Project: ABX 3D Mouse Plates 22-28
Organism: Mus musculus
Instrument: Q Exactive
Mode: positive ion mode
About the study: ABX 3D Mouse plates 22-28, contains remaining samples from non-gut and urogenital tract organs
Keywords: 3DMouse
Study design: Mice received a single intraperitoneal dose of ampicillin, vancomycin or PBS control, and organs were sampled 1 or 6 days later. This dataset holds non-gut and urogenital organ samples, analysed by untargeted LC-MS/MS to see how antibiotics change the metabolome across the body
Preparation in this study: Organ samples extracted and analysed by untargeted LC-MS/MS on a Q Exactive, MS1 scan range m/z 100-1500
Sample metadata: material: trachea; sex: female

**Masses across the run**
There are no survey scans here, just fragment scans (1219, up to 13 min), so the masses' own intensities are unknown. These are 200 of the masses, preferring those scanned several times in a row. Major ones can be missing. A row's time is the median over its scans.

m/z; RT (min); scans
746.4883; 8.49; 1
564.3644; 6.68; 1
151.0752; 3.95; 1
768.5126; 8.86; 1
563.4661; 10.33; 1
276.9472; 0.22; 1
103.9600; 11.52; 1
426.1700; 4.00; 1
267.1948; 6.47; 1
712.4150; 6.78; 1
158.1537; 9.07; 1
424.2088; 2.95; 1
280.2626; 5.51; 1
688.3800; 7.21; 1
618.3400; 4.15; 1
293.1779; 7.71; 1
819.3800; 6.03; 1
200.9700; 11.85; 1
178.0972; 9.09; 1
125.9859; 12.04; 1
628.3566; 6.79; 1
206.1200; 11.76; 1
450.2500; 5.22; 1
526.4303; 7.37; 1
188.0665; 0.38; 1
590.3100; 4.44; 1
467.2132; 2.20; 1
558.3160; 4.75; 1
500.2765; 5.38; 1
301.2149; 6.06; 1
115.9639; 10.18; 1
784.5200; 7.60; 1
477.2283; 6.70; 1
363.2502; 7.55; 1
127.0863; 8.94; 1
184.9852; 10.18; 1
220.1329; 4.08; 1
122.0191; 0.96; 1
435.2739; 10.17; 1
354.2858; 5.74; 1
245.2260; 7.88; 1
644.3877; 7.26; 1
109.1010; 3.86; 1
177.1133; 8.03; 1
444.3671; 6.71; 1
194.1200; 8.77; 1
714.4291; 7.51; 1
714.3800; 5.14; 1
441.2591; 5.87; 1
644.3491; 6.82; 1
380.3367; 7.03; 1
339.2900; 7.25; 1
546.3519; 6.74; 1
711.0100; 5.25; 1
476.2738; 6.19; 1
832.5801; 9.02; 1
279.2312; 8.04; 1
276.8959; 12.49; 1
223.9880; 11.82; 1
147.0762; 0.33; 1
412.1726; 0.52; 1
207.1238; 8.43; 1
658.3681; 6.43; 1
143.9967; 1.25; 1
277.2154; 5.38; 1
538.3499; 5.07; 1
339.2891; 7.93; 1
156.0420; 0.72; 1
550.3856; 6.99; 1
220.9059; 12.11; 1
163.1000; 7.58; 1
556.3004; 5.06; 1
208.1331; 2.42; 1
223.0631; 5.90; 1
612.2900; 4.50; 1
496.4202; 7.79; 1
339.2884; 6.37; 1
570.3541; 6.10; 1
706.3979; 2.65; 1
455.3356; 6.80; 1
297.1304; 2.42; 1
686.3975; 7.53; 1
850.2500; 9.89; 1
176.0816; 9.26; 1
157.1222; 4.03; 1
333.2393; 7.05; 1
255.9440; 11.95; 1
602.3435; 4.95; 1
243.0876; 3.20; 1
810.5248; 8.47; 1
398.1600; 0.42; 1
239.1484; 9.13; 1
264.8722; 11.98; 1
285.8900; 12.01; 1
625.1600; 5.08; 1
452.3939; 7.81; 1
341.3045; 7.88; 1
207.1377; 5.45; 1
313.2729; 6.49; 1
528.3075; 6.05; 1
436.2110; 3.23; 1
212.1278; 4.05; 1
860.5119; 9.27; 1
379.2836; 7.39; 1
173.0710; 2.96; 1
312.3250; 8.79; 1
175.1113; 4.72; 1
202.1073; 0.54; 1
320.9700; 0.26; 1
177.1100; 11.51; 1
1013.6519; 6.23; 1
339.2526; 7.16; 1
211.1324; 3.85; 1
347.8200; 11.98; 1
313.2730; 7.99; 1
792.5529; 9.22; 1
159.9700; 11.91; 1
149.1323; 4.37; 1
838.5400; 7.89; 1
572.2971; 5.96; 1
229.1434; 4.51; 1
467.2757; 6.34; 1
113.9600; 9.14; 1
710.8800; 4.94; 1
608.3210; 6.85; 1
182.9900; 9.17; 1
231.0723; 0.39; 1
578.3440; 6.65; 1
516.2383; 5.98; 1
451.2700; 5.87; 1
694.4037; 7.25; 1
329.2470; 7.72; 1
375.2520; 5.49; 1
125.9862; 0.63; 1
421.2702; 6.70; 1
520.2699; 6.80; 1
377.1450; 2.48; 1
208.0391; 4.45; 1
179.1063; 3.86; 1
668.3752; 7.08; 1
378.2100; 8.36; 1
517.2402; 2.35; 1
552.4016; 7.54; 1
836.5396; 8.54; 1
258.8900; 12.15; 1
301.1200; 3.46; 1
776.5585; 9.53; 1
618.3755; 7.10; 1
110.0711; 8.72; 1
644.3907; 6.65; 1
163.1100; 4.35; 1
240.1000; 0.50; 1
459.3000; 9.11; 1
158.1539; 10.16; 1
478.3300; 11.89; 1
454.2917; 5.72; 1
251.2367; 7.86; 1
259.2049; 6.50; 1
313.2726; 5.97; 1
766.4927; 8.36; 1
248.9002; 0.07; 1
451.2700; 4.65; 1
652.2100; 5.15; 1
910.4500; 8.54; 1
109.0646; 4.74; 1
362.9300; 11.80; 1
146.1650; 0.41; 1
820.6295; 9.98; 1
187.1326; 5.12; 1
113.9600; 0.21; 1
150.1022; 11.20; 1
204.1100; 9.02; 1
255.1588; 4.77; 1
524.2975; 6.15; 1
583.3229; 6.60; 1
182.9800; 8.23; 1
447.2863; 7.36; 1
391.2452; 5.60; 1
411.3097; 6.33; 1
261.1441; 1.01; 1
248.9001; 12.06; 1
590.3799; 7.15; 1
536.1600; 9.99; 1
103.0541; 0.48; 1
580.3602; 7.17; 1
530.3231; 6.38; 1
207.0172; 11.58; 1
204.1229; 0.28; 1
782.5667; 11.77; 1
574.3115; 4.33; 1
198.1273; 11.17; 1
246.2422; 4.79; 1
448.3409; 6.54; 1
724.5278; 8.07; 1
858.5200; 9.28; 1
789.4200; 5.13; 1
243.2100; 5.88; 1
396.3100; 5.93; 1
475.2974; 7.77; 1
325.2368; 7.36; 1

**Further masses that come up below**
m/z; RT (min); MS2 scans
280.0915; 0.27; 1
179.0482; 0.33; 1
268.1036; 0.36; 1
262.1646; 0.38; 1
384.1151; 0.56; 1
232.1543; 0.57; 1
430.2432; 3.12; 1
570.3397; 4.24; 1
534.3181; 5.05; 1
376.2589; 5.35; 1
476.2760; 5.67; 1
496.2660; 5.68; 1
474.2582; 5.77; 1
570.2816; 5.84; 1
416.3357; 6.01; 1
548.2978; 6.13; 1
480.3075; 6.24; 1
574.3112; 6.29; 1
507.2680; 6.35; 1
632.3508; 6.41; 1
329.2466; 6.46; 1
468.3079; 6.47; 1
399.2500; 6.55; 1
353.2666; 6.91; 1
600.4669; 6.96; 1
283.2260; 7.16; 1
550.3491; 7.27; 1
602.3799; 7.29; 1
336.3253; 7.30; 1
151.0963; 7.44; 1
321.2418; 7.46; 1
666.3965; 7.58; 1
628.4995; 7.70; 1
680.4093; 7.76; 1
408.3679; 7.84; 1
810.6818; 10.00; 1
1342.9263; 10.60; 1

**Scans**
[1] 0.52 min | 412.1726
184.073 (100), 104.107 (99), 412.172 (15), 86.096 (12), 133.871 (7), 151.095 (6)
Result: A weak lead: LPC 8:2;O2, C16H30NO9P, [M+H]+.
Assigned peaks: 86.096 C5H12N+ | 104.107 C5H14NO+ | 184.073 C5H15NO4P+ | 412.172 C16H31NO9P+ precursor

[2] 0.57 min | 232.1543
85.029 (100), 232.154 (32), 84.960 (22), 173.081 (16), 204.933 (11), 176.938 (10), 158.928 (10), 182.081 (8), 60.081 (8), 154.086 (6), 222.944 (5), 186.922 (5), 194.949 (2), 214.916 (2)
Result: [M+H]+ of CAR 4:0, C11H21NO4 (rule-based lipid annotation).
Assigned peaks: 60.081 C3H10N+ (C8H12O4 lost) | 85.029 C4H5O2+ (C7H17NO2 lost) | 154.086 C8H12NO2+ | 173.081 C8H13O4+ (C3H9N lost) | 232.154 C11H22NO4+ precursor

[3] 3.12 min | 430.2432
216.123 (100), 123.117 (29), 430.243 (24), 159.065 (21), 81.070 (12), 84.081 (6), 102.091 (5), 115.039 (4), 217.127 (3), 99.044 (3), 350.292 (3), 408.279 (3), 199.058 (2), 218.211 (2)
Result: [M+H]+ of C21H35NO8, probably COC(=O)CCC(=O)OCCN1C(C)(C)CC(OC(=O)CCC(=O)OC)CC1(C)C. Likely class: Carboxylic acids and derivatives.
Assigned peaks: 81.070 C6H9+ | 84.081 C5H10N+ tetrahydropyridinium (piperidine type) | 102.091 C5H12NO+ | 115.039 C5H7O3+ | 123.117 C9H15+ | 159.065 C7H11O4+ | 216.123 C10H18NO4+ | 430.243 C21H36NO8+ precursor
Possible structures for C21H35NO8 [M+H]+ (probability): COC(=O)CCC(=O)OCCN1C(C)(C)CC(OC(=O)CCC(=O)OC)CC1(C)C: 0.77 | none of these: 0.23

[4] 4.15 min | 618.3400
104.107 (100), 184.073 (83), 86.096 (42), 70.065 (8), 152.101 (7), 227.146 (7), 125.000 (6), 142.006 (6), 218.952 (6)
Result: A weak lead: PC 22:4;O2, C30H52NO10P, [M+H]+. A better scan would help confirm this.
Assigned peaks: 70.065 C4H8N+ | 86.096 C5H12N+ | 104.107 C5H14NO+ | 125.000 C2H6O4P+ | 184.073 C5H15NO4P+

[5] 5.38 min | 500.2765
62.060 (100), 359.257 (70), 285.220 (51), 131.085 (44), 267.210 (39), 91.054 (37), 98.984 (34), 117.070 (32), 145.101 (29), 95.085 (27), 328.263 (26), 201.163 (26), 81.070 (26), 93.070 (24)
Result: Lipid: LPE 20:5 (C25H42NO7P, [M+H]+). The chain is known only by its carbons and double bonds.
Assigned peaks: 62.060 C2H8NO+ | 81.070 C6H9+ | 91.054 C7H7+ | 93.070 C7H9+ | 95.085 C7H11+ | 98.984 H4O4P+ | 117.070 C9H9+ | 131.085 C10H11+ | 145.101 C11H13+ | 201.163 C15H21+ | 267.210 C20H27+ | 285.220 C20H29O+ | 328.263 C22H34NO+ (C3H9O6P lost) | 359.257 C23H35O3+ (C2H8NO4P lost)

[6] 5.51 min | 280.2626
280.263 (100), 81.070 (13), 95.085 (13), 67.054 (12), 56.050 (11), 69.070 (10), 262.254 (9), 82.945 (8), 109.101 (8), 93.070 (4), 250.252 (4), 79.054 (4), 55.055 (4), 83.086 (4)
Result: A weak lead: SPB 18:2;O2, C18H35NO2, [M+H-H2O]+.
Assigned peaks: 55.055 C4H7+ | 56.050 C3H6N+ | 67.054 C5H7+ | 69.070 C5H9+ | 79.054 C6H7+ | 81.070 C6H9+ (C12H25NO lost) | 83.086 C6H11+ (C12H23NO lost) | 93.070 C7H9+ (C11H25NO lost) | 95.085 C7H11+ (C11H23NO lost) | 109.101 C8H13+ (C10H21NO lost) | 280.263 C18H34NO+ precursor

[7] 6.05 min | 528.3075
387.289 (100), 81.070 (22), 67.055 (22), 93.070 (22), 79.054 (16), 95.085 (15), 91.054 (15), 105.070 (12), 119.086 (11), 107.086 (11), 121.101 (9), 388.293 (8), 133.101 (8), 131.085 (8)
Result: Level 3: LPE 22:5 | C27H46NO7P | [M+H]+. The chain is known only by its carbons and double bonds.
Assigned peaks: 67.055 C5H7+ | 79.054 C6H7+ | 81.070 C6H9+ | 91.054 C7H7+ | 93.070 C7H9+ | 95.085 C7H11+ | 105.070 C8H9+ | 107.086 C8H11+ | 119.086 C9H11+ | 121.101 C9H13+ | 131.085 C10H11+ | 133.101 C10H13+ | 387.289 C25H39O3+ (C2H8NO4P lost)

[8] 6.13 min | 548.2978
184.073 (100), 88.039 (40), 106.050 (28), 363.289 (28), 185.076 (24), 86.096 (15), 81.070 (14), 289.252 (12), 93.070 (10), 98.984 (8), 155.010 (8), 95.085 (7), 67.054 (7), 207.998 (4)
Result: A weak lead: LPS 20:3, C26H46NO9P, [M+H]+.
Assigned peaks: 67.054 C5H7+ | 81.070 C6H9+ | 86.096 C5H12N+ | 88.039 C3H6NO2+ | 93.070 C7H9+ | 95.085 C7H11+ | 98.984 H4O4P+ | 106.050 C3H8NO3+ | 155.010 C3H8O5P+ | 184.073 C5H15NO4P+ | 289.252 C20H33O+ | 363.289 C23H39O3+ (C3H8NO6P lost)

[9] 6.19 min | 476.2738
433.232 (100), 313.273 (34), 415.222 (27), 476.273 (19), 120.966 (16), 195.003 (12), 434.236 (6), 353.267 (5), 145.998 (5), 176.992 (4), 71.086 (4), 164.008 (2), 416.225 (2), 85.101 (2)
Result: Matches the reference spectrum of LPE 16:0: C21H44NO7P, ion [M+Na]+. Belongs to lysophosphatidylethanolamine.
Assigned peaks: 85.101 C6H13+ | 145.998 C2H6NNaO3P+ | 164.008 C2H8NNaO4P+ | 176.992 C3H7NaO5P+ | 195.003 C3H9NaO6P+ | 313.273 C19H37O3+ (C2H7NNaO4P lost) | 353.267 C19H38NaO4+ (C2H6NO3P lost) | 415.222 C19H37NaO6P+ (C2H7NO lost) | 433.232 C19H39NaO7P+ (C2H5N lost) | 476.273 C21H44NNaO7P+ precursor

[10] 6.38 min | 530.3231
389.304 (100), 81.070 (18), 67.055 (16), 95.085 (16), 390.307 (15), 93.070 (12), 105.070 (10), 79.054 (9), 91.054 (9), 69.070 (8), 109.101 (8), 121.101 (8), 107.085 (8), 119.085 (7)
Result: Lipid: LPE 22:4 (C27H48NO7P, [M+H]+). Double-bond position and branching are not determined.
Assigned peaks: 67.055 C5H7+ | 69.070 C5H9+ | 79.054 C6H7+ | 81.070 C6H9+ | 91.054 C7H7+ | 93.070 C7H9+ | 95.085 C7H11+ | 105.070 C8H9+ | 107.085 C8H11+ | 109.101 C8H13+ | 119.085 C9H11+ | 121.101 C9H13+ | 389.304 C25H41O3+ (C2H8NO4P lost)

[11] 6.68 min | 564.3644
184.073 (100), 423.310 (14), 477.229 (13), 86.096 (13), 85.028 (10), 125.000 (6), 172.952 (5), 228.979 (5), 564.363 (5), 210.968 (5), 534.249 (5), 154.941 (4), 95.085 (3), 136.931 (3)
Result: Probably PC 20:1, C28H54NO8P, as [M+H]+.
Assigned peaks: 85.028 C4H5O2+ | 86.096 C5H12N+ | 125.000 C2H6O4P+ | 184.073 C5H15NO4P+ | 423.310 C25H43O5+ | 564.363 C28H55NO8P+ precursor

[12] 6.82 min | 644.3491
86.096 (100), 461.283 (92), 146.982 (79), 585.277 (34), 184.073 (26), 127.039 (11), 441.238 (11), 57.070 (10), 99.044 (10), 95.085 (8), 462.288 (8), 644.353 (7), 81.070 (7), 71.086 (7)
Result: A weak lead: PC 22:2;O2, C30H56NO10P, [M+Na]+.
Assigned peaks: 57.070 C4H9+ | 71.086 C5H11+ | 81.070 C6H9+ | 86.096 C5H12N+ | 95.085 C7H11+ | 99.044 C5H7O2+ | 127.039 C6H7O3+ | 146.982 C2H5NaO4P+ | 441.238 C21H39NaO6P+ | 461.283 C27H42O4P+ | 585.277 C27H47NaO10P+ (C3H9N lost) | 644.353 C30H56NNaO10P+ precursor

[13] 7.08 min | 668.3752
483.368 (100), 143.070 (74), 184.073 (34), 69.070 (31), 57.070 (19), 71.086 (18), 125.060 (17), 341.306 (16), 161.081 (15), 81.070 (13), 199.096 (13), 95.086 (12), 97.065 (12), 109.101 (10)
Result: A weak lead: PS 25:1;O2, C31H58NO12P, [M+H]+.
Assigned peaks: 57.070 C4H9+ | 69.070 C5H9+ | 71.086 C5H11+ | 81.070 C6H9+ | 95.086 C7H11+ | 97.065 C6H9O+ | 109.101 C8H13+ | 125.060 C7H9O2+ | 143.070 C7H11O3+ | 161.081 C7H13O4+ | 184.073 C5H15NO4P+ | 199.096 C10H15O4+ | 341.306 C21H41O3+ | 483.368 C28H51O6+ (C3H8NO6P lost)

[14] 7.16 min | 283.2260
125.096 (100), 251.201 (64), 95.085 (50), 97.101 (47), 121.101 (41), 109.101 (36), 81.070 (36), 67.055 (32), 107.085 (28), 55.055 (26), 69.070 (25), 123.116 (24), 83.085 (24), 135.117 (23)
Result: A weak lead: FA 16:2;O methyl ester, C17H30O3, [M+H]+.
Assigned peaks: 55.055 C4H7+ | 67.055 C5H7+ | 69.070 C5H9+ | 81.070 C6H9+ | 83.085 C6H11+ | 95.085 C7H11+ (C10H20O3 lost) | 97.101 C7H13+ (C10H18O3 lost) | 107.085 C8H11+ (C9H20O3 lost) | 109.101 C8H13+ (C9H18O3 lost) | 121.101 C9H13+ (C8H18O3 lost) | 123.116 C9H15+ (C8H16O3 lost) | 125.096 C8H13O+ (C9H18O2 lost) | 135.117 C10H15+ (C7H16O3 lost) | 251.201 C16H27O2+ (CH4O lost)

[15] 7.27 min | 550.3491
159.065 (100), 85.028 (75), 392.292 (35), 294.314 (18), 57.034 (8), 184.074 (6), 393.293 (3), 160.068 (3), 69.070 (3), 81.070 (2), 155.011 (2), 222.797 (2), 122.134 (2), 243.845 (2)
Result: A weak lead: PE O-22:2;O, C27H52NO8P, [M+H]+.
Assigned peaks: 57.034 C3H5O+ | 85.028 C4H5O2+ | 159.065 C7H11O4+ | 184.074 C5H15NO4P+ | 294.314 C20H40N+ | 392.292 C20H43NO4P+ (C7H10O4 lost)

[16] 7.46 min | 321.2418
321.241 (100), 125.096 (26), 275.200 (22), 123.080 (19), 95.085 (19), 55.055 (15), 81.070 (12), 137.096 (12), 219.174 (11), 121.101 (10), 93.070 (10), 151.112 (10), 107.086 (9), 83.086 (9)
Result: A weak lead: FA 18:4;O ethyl ester, C20H32O3, [M+H]+.
Assigned peaks: 55.055 C4H7+ | 81.070 C6H9+ | 83.086 C6H11+ | 93.070 C7H9+ | 95.085 C7H11+ | 107.086 C8H11+ | 121.101 C9H13+ | 123.080 C8H11O+ (C12H22O2 lost) | 125.096 C8H13O+ (C12H20O2 lost) | 137.096 C9H13O+ (C11H20O2 lost) | 151.112 C10H15O+ (C10H18O2 lost) | 219.174 C15H23O+ (C5H10O2 lost) | 275.200 C18H27O2+ (C2H6O lost) | 321.241 C20H33O3+ precursor

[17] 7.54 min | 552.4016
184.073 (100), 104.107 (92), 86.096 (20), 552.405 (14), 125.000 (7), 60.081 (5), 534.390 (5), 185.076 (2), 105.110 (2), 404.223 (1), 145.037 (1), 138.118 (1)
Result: Fragments are those of a lysophosphatidylcholine. Mass fits LPC 20:0, C28H58NO7P, as [M+H]+. Branching and the place of the chain on the backbone are not determined.
Assigned peaks: 60.081 C3H10N+ | 86.096 C5H12N+ | 104.107 C5H14NO+ | 125.000 C2H6O4P+ | 184.073 C5H15NO4P+ | 534.390 C28H57NO6P+ (H2O lost) | 552.405 C28H59NO7P+ precursor

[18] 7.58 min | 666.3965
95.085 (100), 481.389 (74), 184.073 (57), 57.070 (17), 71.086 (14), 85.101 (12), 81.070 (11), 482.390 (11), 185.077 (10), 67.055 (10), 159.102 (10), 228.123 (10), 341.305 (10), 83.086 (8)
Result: A weak lead: PS 26:1;O, C32H60NO11P, [M+H]+.
Assigned peaks: 57.070 C4H9+ | 67.055 C5H7+ | 71.086 C5H11+ | 81.070 C6H9+ | 83.086 C6H11+ | 85.101 C6H13+ | 95.085 C7H11+ | 159.102 C8H15O3+ | 184.073 C5H15NO4P+ | 228.123 C11H18NO4+ | 341.305 C21H41O3+ | 481.389 C29H53O5+ (C3H8NO6P lost)

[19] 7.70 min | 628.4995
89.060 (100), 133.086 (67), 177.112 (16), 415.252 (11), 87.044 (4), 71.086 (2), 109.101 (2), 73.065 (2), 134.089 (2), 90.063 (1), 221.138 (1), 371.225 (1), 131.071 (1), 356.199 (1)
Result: [M+NH4]+ of C32H66O10; a weak lead is CCCCCCCCCCCCCCOCCOCCOCCOCCOCCOCCOCCOCCOCCO or something close to it. Likely class: Organooxygen compounds.
Assigned peaks: 87.044 C4H7O2+ | 89.060 C4H9O2+ | 133.086 C6H13O3+ | 177.112 C8H17O4+ | 415.252 C18H39O10+

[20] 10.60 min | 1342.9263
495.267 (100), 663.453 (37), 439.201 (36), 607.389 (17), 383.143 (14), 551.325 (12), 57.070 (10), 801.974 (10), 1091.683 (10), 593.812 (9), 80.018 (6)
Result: [2M+NH4]+ of C42H63O4P, probably Tris(2,4-di-tert-butylphenyl)phosphate, CC(C)(C)c1ccc(OP(=O)(Oc2ccc(C(C)(C)C)cc2C(C)(C)C)Oc2ccc(C(C)(C)C)cc2C(C)(C)C)c(C(C)(C)C)c1. Likely class: Organic phosphoric acids and derivatives. Another ion of the same compound would help confirm this.
Assigned peaks: 57.070 C4H9+ | 383.143 C29H19O+

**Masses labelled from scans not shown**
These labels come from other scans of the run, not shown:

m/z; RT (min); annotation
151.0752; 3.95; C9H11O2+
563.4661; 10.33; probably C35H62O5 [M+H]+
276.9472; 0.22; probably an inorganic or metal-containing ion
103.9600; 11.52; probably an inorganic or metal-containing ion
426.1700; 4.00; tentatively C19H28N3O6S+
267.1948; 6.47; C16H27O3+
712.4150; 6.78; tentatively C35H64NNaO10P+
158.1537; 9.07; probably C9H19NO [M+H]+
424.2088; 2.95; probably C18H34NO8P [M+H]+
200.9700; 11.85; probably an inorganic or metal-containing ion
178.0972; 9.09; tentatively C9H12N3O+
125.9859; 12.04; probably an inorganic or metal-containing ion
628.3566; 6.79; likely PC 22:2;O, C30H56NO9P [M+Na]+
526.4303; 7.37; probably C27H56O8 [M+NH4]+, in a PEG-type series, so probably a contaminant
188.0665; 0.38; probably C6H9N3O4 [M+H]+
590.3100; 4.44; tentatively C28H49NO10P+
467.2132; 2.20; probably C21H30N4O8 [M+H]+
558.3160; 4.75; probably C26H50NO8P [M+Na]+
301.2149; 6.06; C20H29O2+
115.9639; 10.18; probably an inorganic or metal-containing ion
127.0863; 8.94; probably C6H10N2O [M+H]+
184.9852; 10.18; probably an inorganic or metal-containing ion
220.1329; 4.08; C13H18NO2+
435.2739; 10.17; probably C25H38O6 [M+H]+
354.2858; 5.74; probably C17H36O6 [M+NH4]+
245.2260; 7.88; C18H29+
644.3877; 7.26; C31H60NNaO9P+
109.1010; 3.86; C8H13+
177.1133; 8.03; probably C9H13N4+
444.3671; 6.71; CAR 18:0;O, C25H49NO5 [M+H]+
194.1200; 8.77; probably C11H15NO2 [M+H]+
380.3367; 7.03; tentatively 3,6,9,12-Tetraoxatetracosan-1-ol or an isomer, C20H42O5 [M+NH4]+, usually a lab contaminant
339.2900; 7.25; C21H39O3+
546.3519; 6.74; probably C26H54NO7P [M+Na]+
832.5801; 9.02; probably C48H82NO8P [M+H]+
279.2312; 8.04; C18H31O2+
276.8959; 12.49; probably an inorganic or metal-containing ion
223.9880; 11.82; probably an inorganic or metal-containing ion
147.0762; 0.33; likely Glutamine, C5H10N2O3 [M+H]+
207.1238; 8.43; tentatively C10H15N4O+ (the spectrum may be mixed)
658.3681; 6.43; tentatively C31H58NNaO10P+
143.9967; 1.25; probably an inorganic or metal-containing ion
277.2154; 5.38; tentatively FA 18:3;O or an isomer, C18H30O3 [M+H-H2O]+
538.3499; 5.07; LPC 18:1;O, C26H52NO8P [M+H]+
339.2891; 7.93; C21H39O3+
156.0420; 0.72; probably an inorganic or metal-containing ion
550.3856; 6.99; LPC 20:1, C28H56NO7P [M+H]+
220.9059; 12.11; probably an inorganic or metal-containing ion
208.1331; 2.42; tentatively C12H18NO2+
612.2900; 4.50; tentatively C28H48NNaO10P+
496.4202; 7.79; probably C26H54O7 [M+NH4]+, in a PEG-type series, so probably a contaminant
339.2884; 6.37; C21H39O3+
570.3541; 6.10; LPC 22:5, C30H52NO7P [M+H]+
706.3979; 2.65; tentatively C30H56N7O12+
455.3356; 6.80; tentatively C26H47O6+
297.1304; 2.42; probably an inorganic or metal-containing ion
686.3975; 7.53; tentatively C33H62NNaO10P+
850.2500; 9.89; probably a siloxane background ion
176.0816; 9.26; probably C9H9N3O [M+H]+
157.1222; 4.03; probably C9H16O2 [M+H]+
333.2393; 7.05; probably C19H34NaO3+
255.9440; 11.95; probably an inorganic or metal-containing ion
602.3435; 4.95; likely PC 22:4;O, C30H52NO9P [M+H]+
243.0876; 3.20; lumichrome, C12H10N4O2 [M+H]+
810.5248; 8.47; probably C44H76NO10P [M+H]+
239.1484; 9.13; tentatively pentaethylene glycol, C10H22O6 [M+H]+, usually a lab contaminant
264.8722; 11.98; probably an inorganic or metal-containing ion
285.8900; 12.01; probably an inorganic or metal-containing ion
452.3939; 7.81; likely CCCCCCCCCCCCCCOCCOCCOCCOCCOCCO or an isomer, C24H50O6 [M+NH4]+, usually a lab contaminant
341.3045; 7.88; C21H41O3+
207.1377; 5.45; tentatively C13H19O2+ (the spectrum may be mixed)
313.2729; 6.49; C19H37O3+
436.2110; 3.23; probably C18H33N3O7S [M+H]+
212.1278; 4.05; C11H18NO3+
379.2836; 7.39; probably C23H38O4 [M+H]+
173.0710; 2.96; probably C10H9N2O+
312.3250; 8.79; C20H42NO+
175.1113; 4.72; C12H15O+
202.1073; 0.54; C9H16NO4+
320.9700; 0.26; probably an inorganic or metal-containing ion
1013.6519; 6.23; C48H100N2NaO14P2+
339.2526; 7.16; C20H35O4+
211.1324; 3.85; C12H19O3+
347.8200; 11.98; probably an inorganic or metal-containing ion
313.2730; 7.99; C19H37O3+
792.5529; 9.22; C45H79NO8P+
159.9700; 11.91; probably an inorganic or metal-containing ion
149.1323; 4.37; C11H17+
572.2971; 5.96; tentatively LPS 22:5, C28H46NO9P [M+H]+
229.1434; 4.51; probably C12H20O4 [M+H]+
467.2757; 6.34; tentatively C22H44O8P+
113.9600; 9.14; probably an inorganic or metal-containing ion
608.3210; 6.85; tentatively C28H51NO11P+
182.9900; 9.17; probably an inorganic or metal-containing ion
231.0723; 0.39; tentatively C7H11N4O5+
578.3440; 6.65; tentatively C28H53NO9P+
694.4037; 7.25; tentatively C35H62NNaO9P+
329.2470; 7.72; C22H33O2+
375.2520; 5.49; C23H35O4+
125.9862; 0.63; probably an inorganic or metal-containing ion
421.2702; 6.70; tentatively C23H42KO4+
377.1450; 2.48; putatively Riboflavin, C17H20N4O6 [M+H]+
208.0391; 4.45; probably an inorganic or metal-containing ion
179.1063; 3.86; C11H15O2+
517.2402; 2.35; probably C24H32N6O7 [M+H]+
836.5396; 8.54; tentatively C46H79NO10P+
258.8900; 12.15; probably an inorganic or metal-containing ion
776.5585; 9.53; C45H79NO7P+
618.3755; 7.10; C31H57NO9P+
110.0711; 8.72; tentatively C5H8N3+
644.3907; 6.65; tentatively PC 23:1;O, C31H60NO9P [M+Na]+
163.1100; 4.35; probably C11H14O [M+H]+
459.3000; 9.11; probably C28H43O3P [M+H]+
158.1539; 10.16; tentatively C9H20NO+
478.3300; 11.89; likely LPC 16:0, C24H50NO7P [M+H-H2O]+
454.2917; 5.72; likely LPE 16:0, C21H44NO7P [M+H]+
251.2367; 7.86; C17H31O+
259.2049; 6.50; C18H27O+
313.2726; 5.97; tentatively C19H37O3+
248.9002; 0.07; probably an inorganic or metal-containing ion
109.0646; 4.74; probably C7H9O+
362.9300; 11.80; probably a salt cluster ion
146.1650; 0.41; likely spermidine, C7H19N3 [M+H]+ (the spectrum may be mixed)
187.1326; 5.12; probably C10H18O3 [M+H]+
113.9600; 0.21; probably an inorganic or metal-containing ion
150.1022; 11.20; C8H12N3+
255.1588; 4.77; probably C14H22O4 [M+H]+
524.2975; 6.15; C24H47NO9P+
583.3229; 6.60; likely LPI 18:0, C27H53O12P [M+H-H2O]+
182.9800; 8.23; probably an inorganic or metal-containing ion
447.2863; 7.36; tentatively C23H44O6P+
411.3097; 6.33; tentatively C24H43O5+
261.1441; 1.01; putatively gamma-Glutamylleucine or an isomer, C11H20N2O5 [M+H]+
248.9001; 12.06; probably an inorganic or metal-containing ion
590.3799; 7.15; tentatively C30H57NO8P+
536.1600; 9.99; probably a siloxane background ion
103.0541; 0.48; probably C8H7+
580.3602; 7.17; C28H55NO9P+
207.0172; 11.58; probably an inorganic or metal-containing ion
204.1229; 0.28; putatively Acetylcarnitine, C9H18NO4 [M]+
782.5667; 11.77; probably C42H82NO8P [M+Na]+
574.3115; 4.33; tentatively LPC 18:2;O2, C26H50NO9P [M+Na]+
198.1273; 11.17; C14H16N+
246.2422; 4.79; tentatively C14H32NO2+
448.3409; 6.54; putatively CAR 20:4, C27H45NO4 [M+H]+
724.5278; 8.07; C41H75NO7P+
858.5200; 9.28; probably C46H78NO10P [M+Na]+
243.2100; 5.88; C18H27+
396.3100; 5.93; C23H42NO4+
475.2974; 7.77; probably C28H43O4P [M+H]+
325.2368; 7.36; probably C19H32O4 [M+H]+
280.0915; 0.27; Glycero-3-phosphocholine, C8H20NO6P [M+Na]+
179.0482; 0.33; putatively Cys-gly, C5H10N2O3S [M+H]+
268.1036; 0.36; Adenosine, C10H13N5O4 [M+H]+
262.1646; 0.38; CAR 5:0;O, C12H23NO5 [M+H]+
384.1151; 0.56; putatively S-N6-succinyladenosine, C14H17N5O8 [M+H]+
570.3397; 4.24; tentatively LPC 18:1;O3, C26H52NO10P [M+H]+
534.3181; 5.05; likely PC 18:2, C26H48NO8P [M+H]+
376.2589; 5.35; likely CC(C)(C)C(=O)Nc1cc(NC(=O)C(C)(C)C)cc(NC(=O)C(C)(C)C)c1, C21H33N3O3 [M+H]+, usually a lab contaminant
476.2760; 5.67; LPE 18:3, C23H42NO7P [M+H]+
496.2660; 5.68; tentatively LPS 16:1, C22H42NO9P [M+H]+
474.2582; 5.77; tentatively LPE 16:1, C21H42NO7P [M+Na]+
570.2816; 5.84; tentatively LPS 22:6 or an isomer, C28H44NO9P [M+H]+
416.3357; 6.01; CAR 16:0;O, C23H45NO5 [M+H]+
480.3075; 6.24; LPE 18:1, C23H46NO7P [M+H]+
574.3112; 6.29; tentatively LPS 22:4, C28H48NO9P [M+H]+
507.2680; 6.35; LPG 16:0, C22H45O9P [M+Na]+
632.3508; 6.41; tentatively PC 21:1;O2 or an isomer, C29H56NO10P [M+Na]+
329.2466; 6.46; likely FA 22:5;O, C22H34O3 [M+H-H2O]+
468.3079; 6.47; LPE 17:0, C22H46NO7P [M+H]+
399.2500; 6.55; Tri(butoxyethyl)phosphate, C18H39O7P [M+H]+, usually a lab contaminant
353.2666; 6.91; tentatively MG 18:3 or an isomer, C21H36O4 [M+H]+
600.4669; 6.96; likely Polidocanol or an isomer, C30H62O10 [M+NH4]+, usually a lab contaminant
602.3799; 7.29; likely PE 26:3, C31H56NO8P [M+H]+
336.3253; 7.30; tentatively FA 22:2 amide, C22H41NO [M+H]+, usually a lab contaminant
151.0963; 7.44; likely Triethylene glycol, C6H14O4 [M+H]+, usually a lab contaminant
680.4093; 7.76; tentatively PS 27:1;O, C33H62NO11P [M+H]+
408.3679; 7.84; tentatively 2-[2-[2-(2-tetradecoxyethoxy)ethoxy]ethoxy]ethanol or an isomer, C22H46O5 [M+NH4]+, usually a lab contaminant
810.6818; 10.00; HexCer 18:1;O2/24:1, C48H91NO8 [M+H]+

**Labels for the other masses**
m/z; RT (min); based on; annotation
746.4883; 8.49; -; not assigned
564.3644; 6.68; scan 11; likely PC 20:1, C28H54NO8P [M+H]+
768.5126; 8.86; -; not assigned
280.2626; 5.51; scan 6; tentatively SPB 18:2;O2, C18H35NO2 [M+H-H2O]+
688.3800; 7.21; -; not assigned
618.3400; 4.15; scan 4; tentatively PC 22:4;O2, C30H52NO10P [M+H]+
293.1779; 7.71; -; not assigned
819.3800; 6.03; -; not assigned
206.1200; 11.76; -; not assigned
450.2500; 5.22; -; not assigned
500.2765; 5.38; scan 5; LPE 20:5, C25H42NO7P [M+H]+
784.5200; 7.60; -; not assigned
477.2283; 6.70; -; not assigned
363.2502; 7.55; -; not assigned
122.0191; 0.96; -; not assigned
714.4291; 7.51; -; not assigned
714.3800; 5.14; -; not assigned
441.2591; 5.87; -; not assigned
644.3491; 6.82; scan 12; tentatively PC 22:2;O2, C30H56NO10P [M+Na]+
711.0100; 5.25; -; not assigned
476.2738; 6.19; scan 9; putatively LPE 16:0, C21H44NO7P [M+Na]+
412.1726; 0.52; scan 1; tentatively LPC 8:2;O2, C16H30NO9P [M+H]+
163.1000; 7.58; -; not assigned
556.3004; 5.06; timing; probably [M+Na]+ of the molecule that gives 534.3181 (likely PC 18:2)
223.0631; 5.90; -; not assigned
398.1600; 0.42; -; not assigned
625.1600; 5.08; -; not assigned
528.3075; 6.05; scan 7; LPE 22:5, C27H46NO7P [M+H]+
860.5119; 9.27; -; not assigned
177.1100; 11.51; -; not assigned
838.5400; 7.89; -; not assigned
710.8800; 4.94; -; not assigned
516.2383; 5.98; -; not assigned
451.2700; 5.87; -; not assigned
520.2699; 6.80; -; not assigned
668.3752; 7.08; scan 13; tentatively PS 25:1;O2, C31H58NO12P [M+H]+
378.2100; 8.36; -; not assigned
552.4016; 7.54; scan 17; LPC 20:0, C28H58NO7P [M+H]+
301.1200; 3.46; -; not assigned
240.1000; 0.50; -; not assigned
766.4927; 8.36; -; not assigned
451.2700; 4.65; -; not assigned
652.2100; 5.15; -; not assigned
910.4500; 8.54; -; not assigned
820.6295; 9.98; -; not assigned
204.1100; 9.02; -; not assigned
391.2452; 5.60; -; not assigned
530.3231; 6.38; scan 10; LPE 22:4, C27H48NO7P [M+H]+
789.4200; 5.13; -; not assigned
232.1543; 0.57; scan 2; CAR 4:0, C11H21NO4 [M+H]+
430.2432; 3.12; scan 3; likely COC(=O)CCC(=O)OCCN1C(C)(C)CC(OC(=O)CCC(=O)OC)CC1(C)C, C21H35NO8 [M+H]+, usually a lab contaminant
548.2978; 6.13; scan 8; tentatively LPS 20:3, C26H46NO9P [M+H]+
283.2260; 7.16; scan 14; tentatively FA 16:2;O methyl ester, C17H30O3 [M+H]+
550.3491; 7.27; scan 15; tentatively PE O-22:2;O, C27H52NO8P [M+H]+
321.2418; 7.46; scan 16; tentatively FA 18:4;O ethyl ester, C20H32O3 [M+H]+
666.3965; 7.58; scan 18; tentatively PS 26:1;O, C32H60NO11P [M+H]+
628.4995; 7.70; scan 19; tentatively CCCCCCCCCCCCCCOCCOCCOCCOCCOCCOCCOCCOCCOCCO or an isomer, C32H66O10 [M+NH4]+, usually a lab contaminant
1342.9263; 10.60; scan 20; likely Tris(2,4-di-tert-butylphenyl)phosphate, C42H63O4P [2M+NH4]+, usually a lab contaminant

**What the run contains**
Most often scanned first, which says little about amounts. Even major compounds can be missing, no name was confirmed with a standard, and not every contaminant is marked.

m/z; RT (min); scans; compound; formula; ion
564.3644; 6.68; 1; likely PC 20:1; C28H54NO8P; [M+H]+
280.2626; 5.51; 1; tentatively SPB 18:2;O2; C18H35NO2; [M+H-H2O]+
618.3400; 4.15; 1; tentatively PC 22:4;O2; C30H52NO10P; [M+H]+
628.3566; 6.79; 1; likely PC 22:2;O; C30H56NO9P; [M+Na]+
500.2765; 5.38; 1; LPE 20:5; C25H42NO7P; [M+H]+
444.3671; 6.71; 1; CAR 18:0;O; C25H49NO5; [M+H]+
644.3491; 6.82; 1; tentatively PC 22:2;O2; C30H56NO10P; [M+Na]+
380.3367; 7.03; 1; tentatively 3,6,9,12-Tetraoxatetracosan-1-ol or an isomer, usually a lab contaminant; C20H42O5; [M+NH4]+
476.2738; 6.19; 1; putatively LPE 16:0; C21H44NO7P; [M+Na]+
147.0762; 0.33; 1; likely Glutamine; C5H10N2O3; [M+H]+
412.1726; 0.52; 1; tentatively LPC 8:2;O2; C16H30NO9P; [M+H]+
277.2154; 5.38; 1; tentatively FA 18:3;O or an isomer; C18H30O3; [M+H-H2O]+
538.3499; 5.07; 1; LPC 18:1;O; C26H52NO8P; [M+H]+
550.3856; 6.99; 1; LPC 20:1; C28H56NO7P; [M+H]+
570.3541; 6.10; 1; LPC 22:5; C30H52NO7P; [M+H]+
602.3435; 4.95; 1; likely PC 22:4;O; C30H52NO9P; [M+H]+
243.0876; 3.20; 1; lumichrome; C12H10N4O2; [M+H]+
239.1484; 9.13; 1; tentatively pentaethylene glycol, usually a lab contaminant; C10H22O6; [M+H]+
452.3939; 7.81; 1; likely CCCCCCCCCCCCCCOCCOCCOCCOCCOCCO or an isomer, usually a lab contaminant; C24H50O6; [M+NH4]+
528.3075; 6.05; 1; LPE 22:5; C27H46NO7P; [M+H]+
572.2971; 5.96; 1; tentatively LPS 22:5; C28H46NO9P; [M+H]+
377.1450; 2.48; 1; putatively Riboflavin; C17H20N4O6; [M+H]+
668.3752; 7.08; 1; tentatively PS 25:1;O2; C31H58NO12P; [M+H]+
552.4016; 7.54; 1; LPC 20:0; C28H58NO7P; [M+H]+
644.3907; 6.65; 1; tentatively PC 23:1;O; C31H60NO9P; [M+Na]+
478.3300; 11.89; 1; likely LPC 16:0; C24H50NO7P; [M+H-H2O]+
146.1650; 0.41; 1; likely spermidine (the spectrum may be mixed); C7H19N3; [M+H]+
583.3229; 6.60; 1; likely LPI 18:0; C27H53O12P; [M+H-H2O]+
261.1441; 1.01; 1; putatively gamma-Glutamylleucine or an isomer; C11H20N2O5; [M+H]+
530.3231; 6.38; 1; LPE 22:4; C27H48NO7P; [M+H]+
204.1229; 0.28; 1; putatively Acetylcarnitine; C9H18NO4; [M]+
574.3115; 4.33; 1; tentatively LPC 18:2;O2; C26H50NO9P; [M+Na]+
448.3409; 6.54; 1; putatively CAR 20:4; C27H45NO4; [M+H]+
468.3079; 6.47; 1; LPE 17:0; C22H46NO7P; [M+H]+
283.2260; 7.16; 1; tentatively FA 16:2;O methyl ester; C17H30O3; [M+H]+
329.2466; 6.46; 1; likely FA 22:5;O; C22H34O3; [M+H-H2O]+
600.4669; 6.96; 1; likely Polidocanol or an isomer, usually a lab contaminant; C30H62O10; [M+NH4]+
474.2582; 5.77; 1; tentatively LPE 16:1; C21H42NO7P; [M+Na]+
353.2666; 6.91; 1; tentatively MG 18:3 or an isomer; C21H36O4; [M+H]+
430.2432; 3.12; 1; likely COC(=O)CCC(=O)OCCN1C(C)(C)CC(OC(=O)CCC(=O)OC)CC1(C)C, usually a lab contaminant; C21H35NO8; [M+H]+
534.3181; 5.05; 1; likely PC 18:2; C26H48NO8P; [M+H]+
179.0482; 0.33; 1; putatively Cys-gly; C5H10N2O3S; [M+H]+
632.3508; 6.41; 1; tentatively PC 21:1;O2 or an isomer; C29H56NO10P; [M+Na]+
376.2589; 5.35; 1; likely CC(C)(C)C(=O)Nc1cc(NC(=O)C(C)(C)C)cc(NC(=O)C(C)(C)C)c1, usually a lab contaminant; C21H33N3O3; [M+H]+
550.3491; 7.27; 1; tentatively PE O-22:2;O; C27H52NO8P; [M+H]+
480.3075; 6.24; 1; LPE 18:1; C23H46NO7P; [M+H]+
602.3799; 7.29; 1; likely PE 26:3; C31H56NO8P; [M+H]+
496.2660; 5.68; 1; tentatively LPS 16:1; C22H42NO9P; [M+H]+
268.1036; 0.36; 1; Adenosine; C10H13N5O4; [M+H]+
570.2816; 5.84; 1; tentatively LPS 22:6 or an isomer; C28H44NO9P; [M+H]+
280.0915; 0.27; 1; Glycero-3-phosphocholine; C8H20NO6P; [M+Na]+
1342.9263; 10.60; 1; likely Tris(2,4-di-tert-butylphenyl)phosphate, usually a lab contaminant; C42H63O4P; [2M+NH4]+
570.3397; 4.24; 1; tentatively LPC 18:1;O3; C26H52NO10P; [M+H]+
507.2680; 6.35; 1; LPG 16:0; C22H45O9P; [M+Na]+
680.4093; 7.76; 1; tentatively PS 27:1;O; C33H62NO11P; [M+H]+
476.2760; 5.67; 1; LPE 18:3; C23H42NO7P; [M+H]+
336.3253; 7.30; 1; tentatively FA 22:2 amide, usually a lab contaminant; C22H41NO; [M+H]+
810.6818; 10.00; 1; HexCer 18:1;O2/24:1; C48H91NO8; [M+H]+
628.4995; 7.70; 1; tentatively CCCCCCCCCCCCCCOCCOCCOCCOCCOCCOCCOCCOCCOCCO or an isomer, usually a lab contaminant; C32H66O10; [M+NH4]+
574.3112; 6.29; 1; tentatively LPS 22:4; C28H48NO9P; [M+H]+
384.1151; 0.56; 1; putatively S-N6-succinyladenosine; C14H17N5O8; [M+H]+
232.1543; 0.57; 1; CAR 4:0; C11H21NO4; [M+H]+
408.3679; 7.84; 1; tentatively 2-[2-[2-(2-tetradecoxyethoxy)ethoxy]ethoxy]ethanol or an isomer, usually a lab contaminant; C22H46O5; [M+NH4]+
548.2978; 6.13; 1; tentatively LPS 20:3; C26H46NO9P; [M+H]+
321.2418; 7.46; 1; tentatively FA 18:4;O ethyl ester; C20H32O3; [M+H]+
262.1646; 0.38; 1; CAR 5:0;O; C12H23NO5; [M+H]+
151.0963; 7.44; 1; likely Triethylene glycol, usually a lab contaminant; C6H14O4; [M+H]+
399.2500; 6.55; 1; Tri(butoxyethyl)phosphate, usually a lab contaminant; C18H39O7P; [M+H]+
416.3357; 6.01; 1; CAR 16:0;O; C23H45NO5; [M+H]+
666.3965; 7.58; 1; tentatively PS 26:1;O; C32H60NO11P; [M+H]+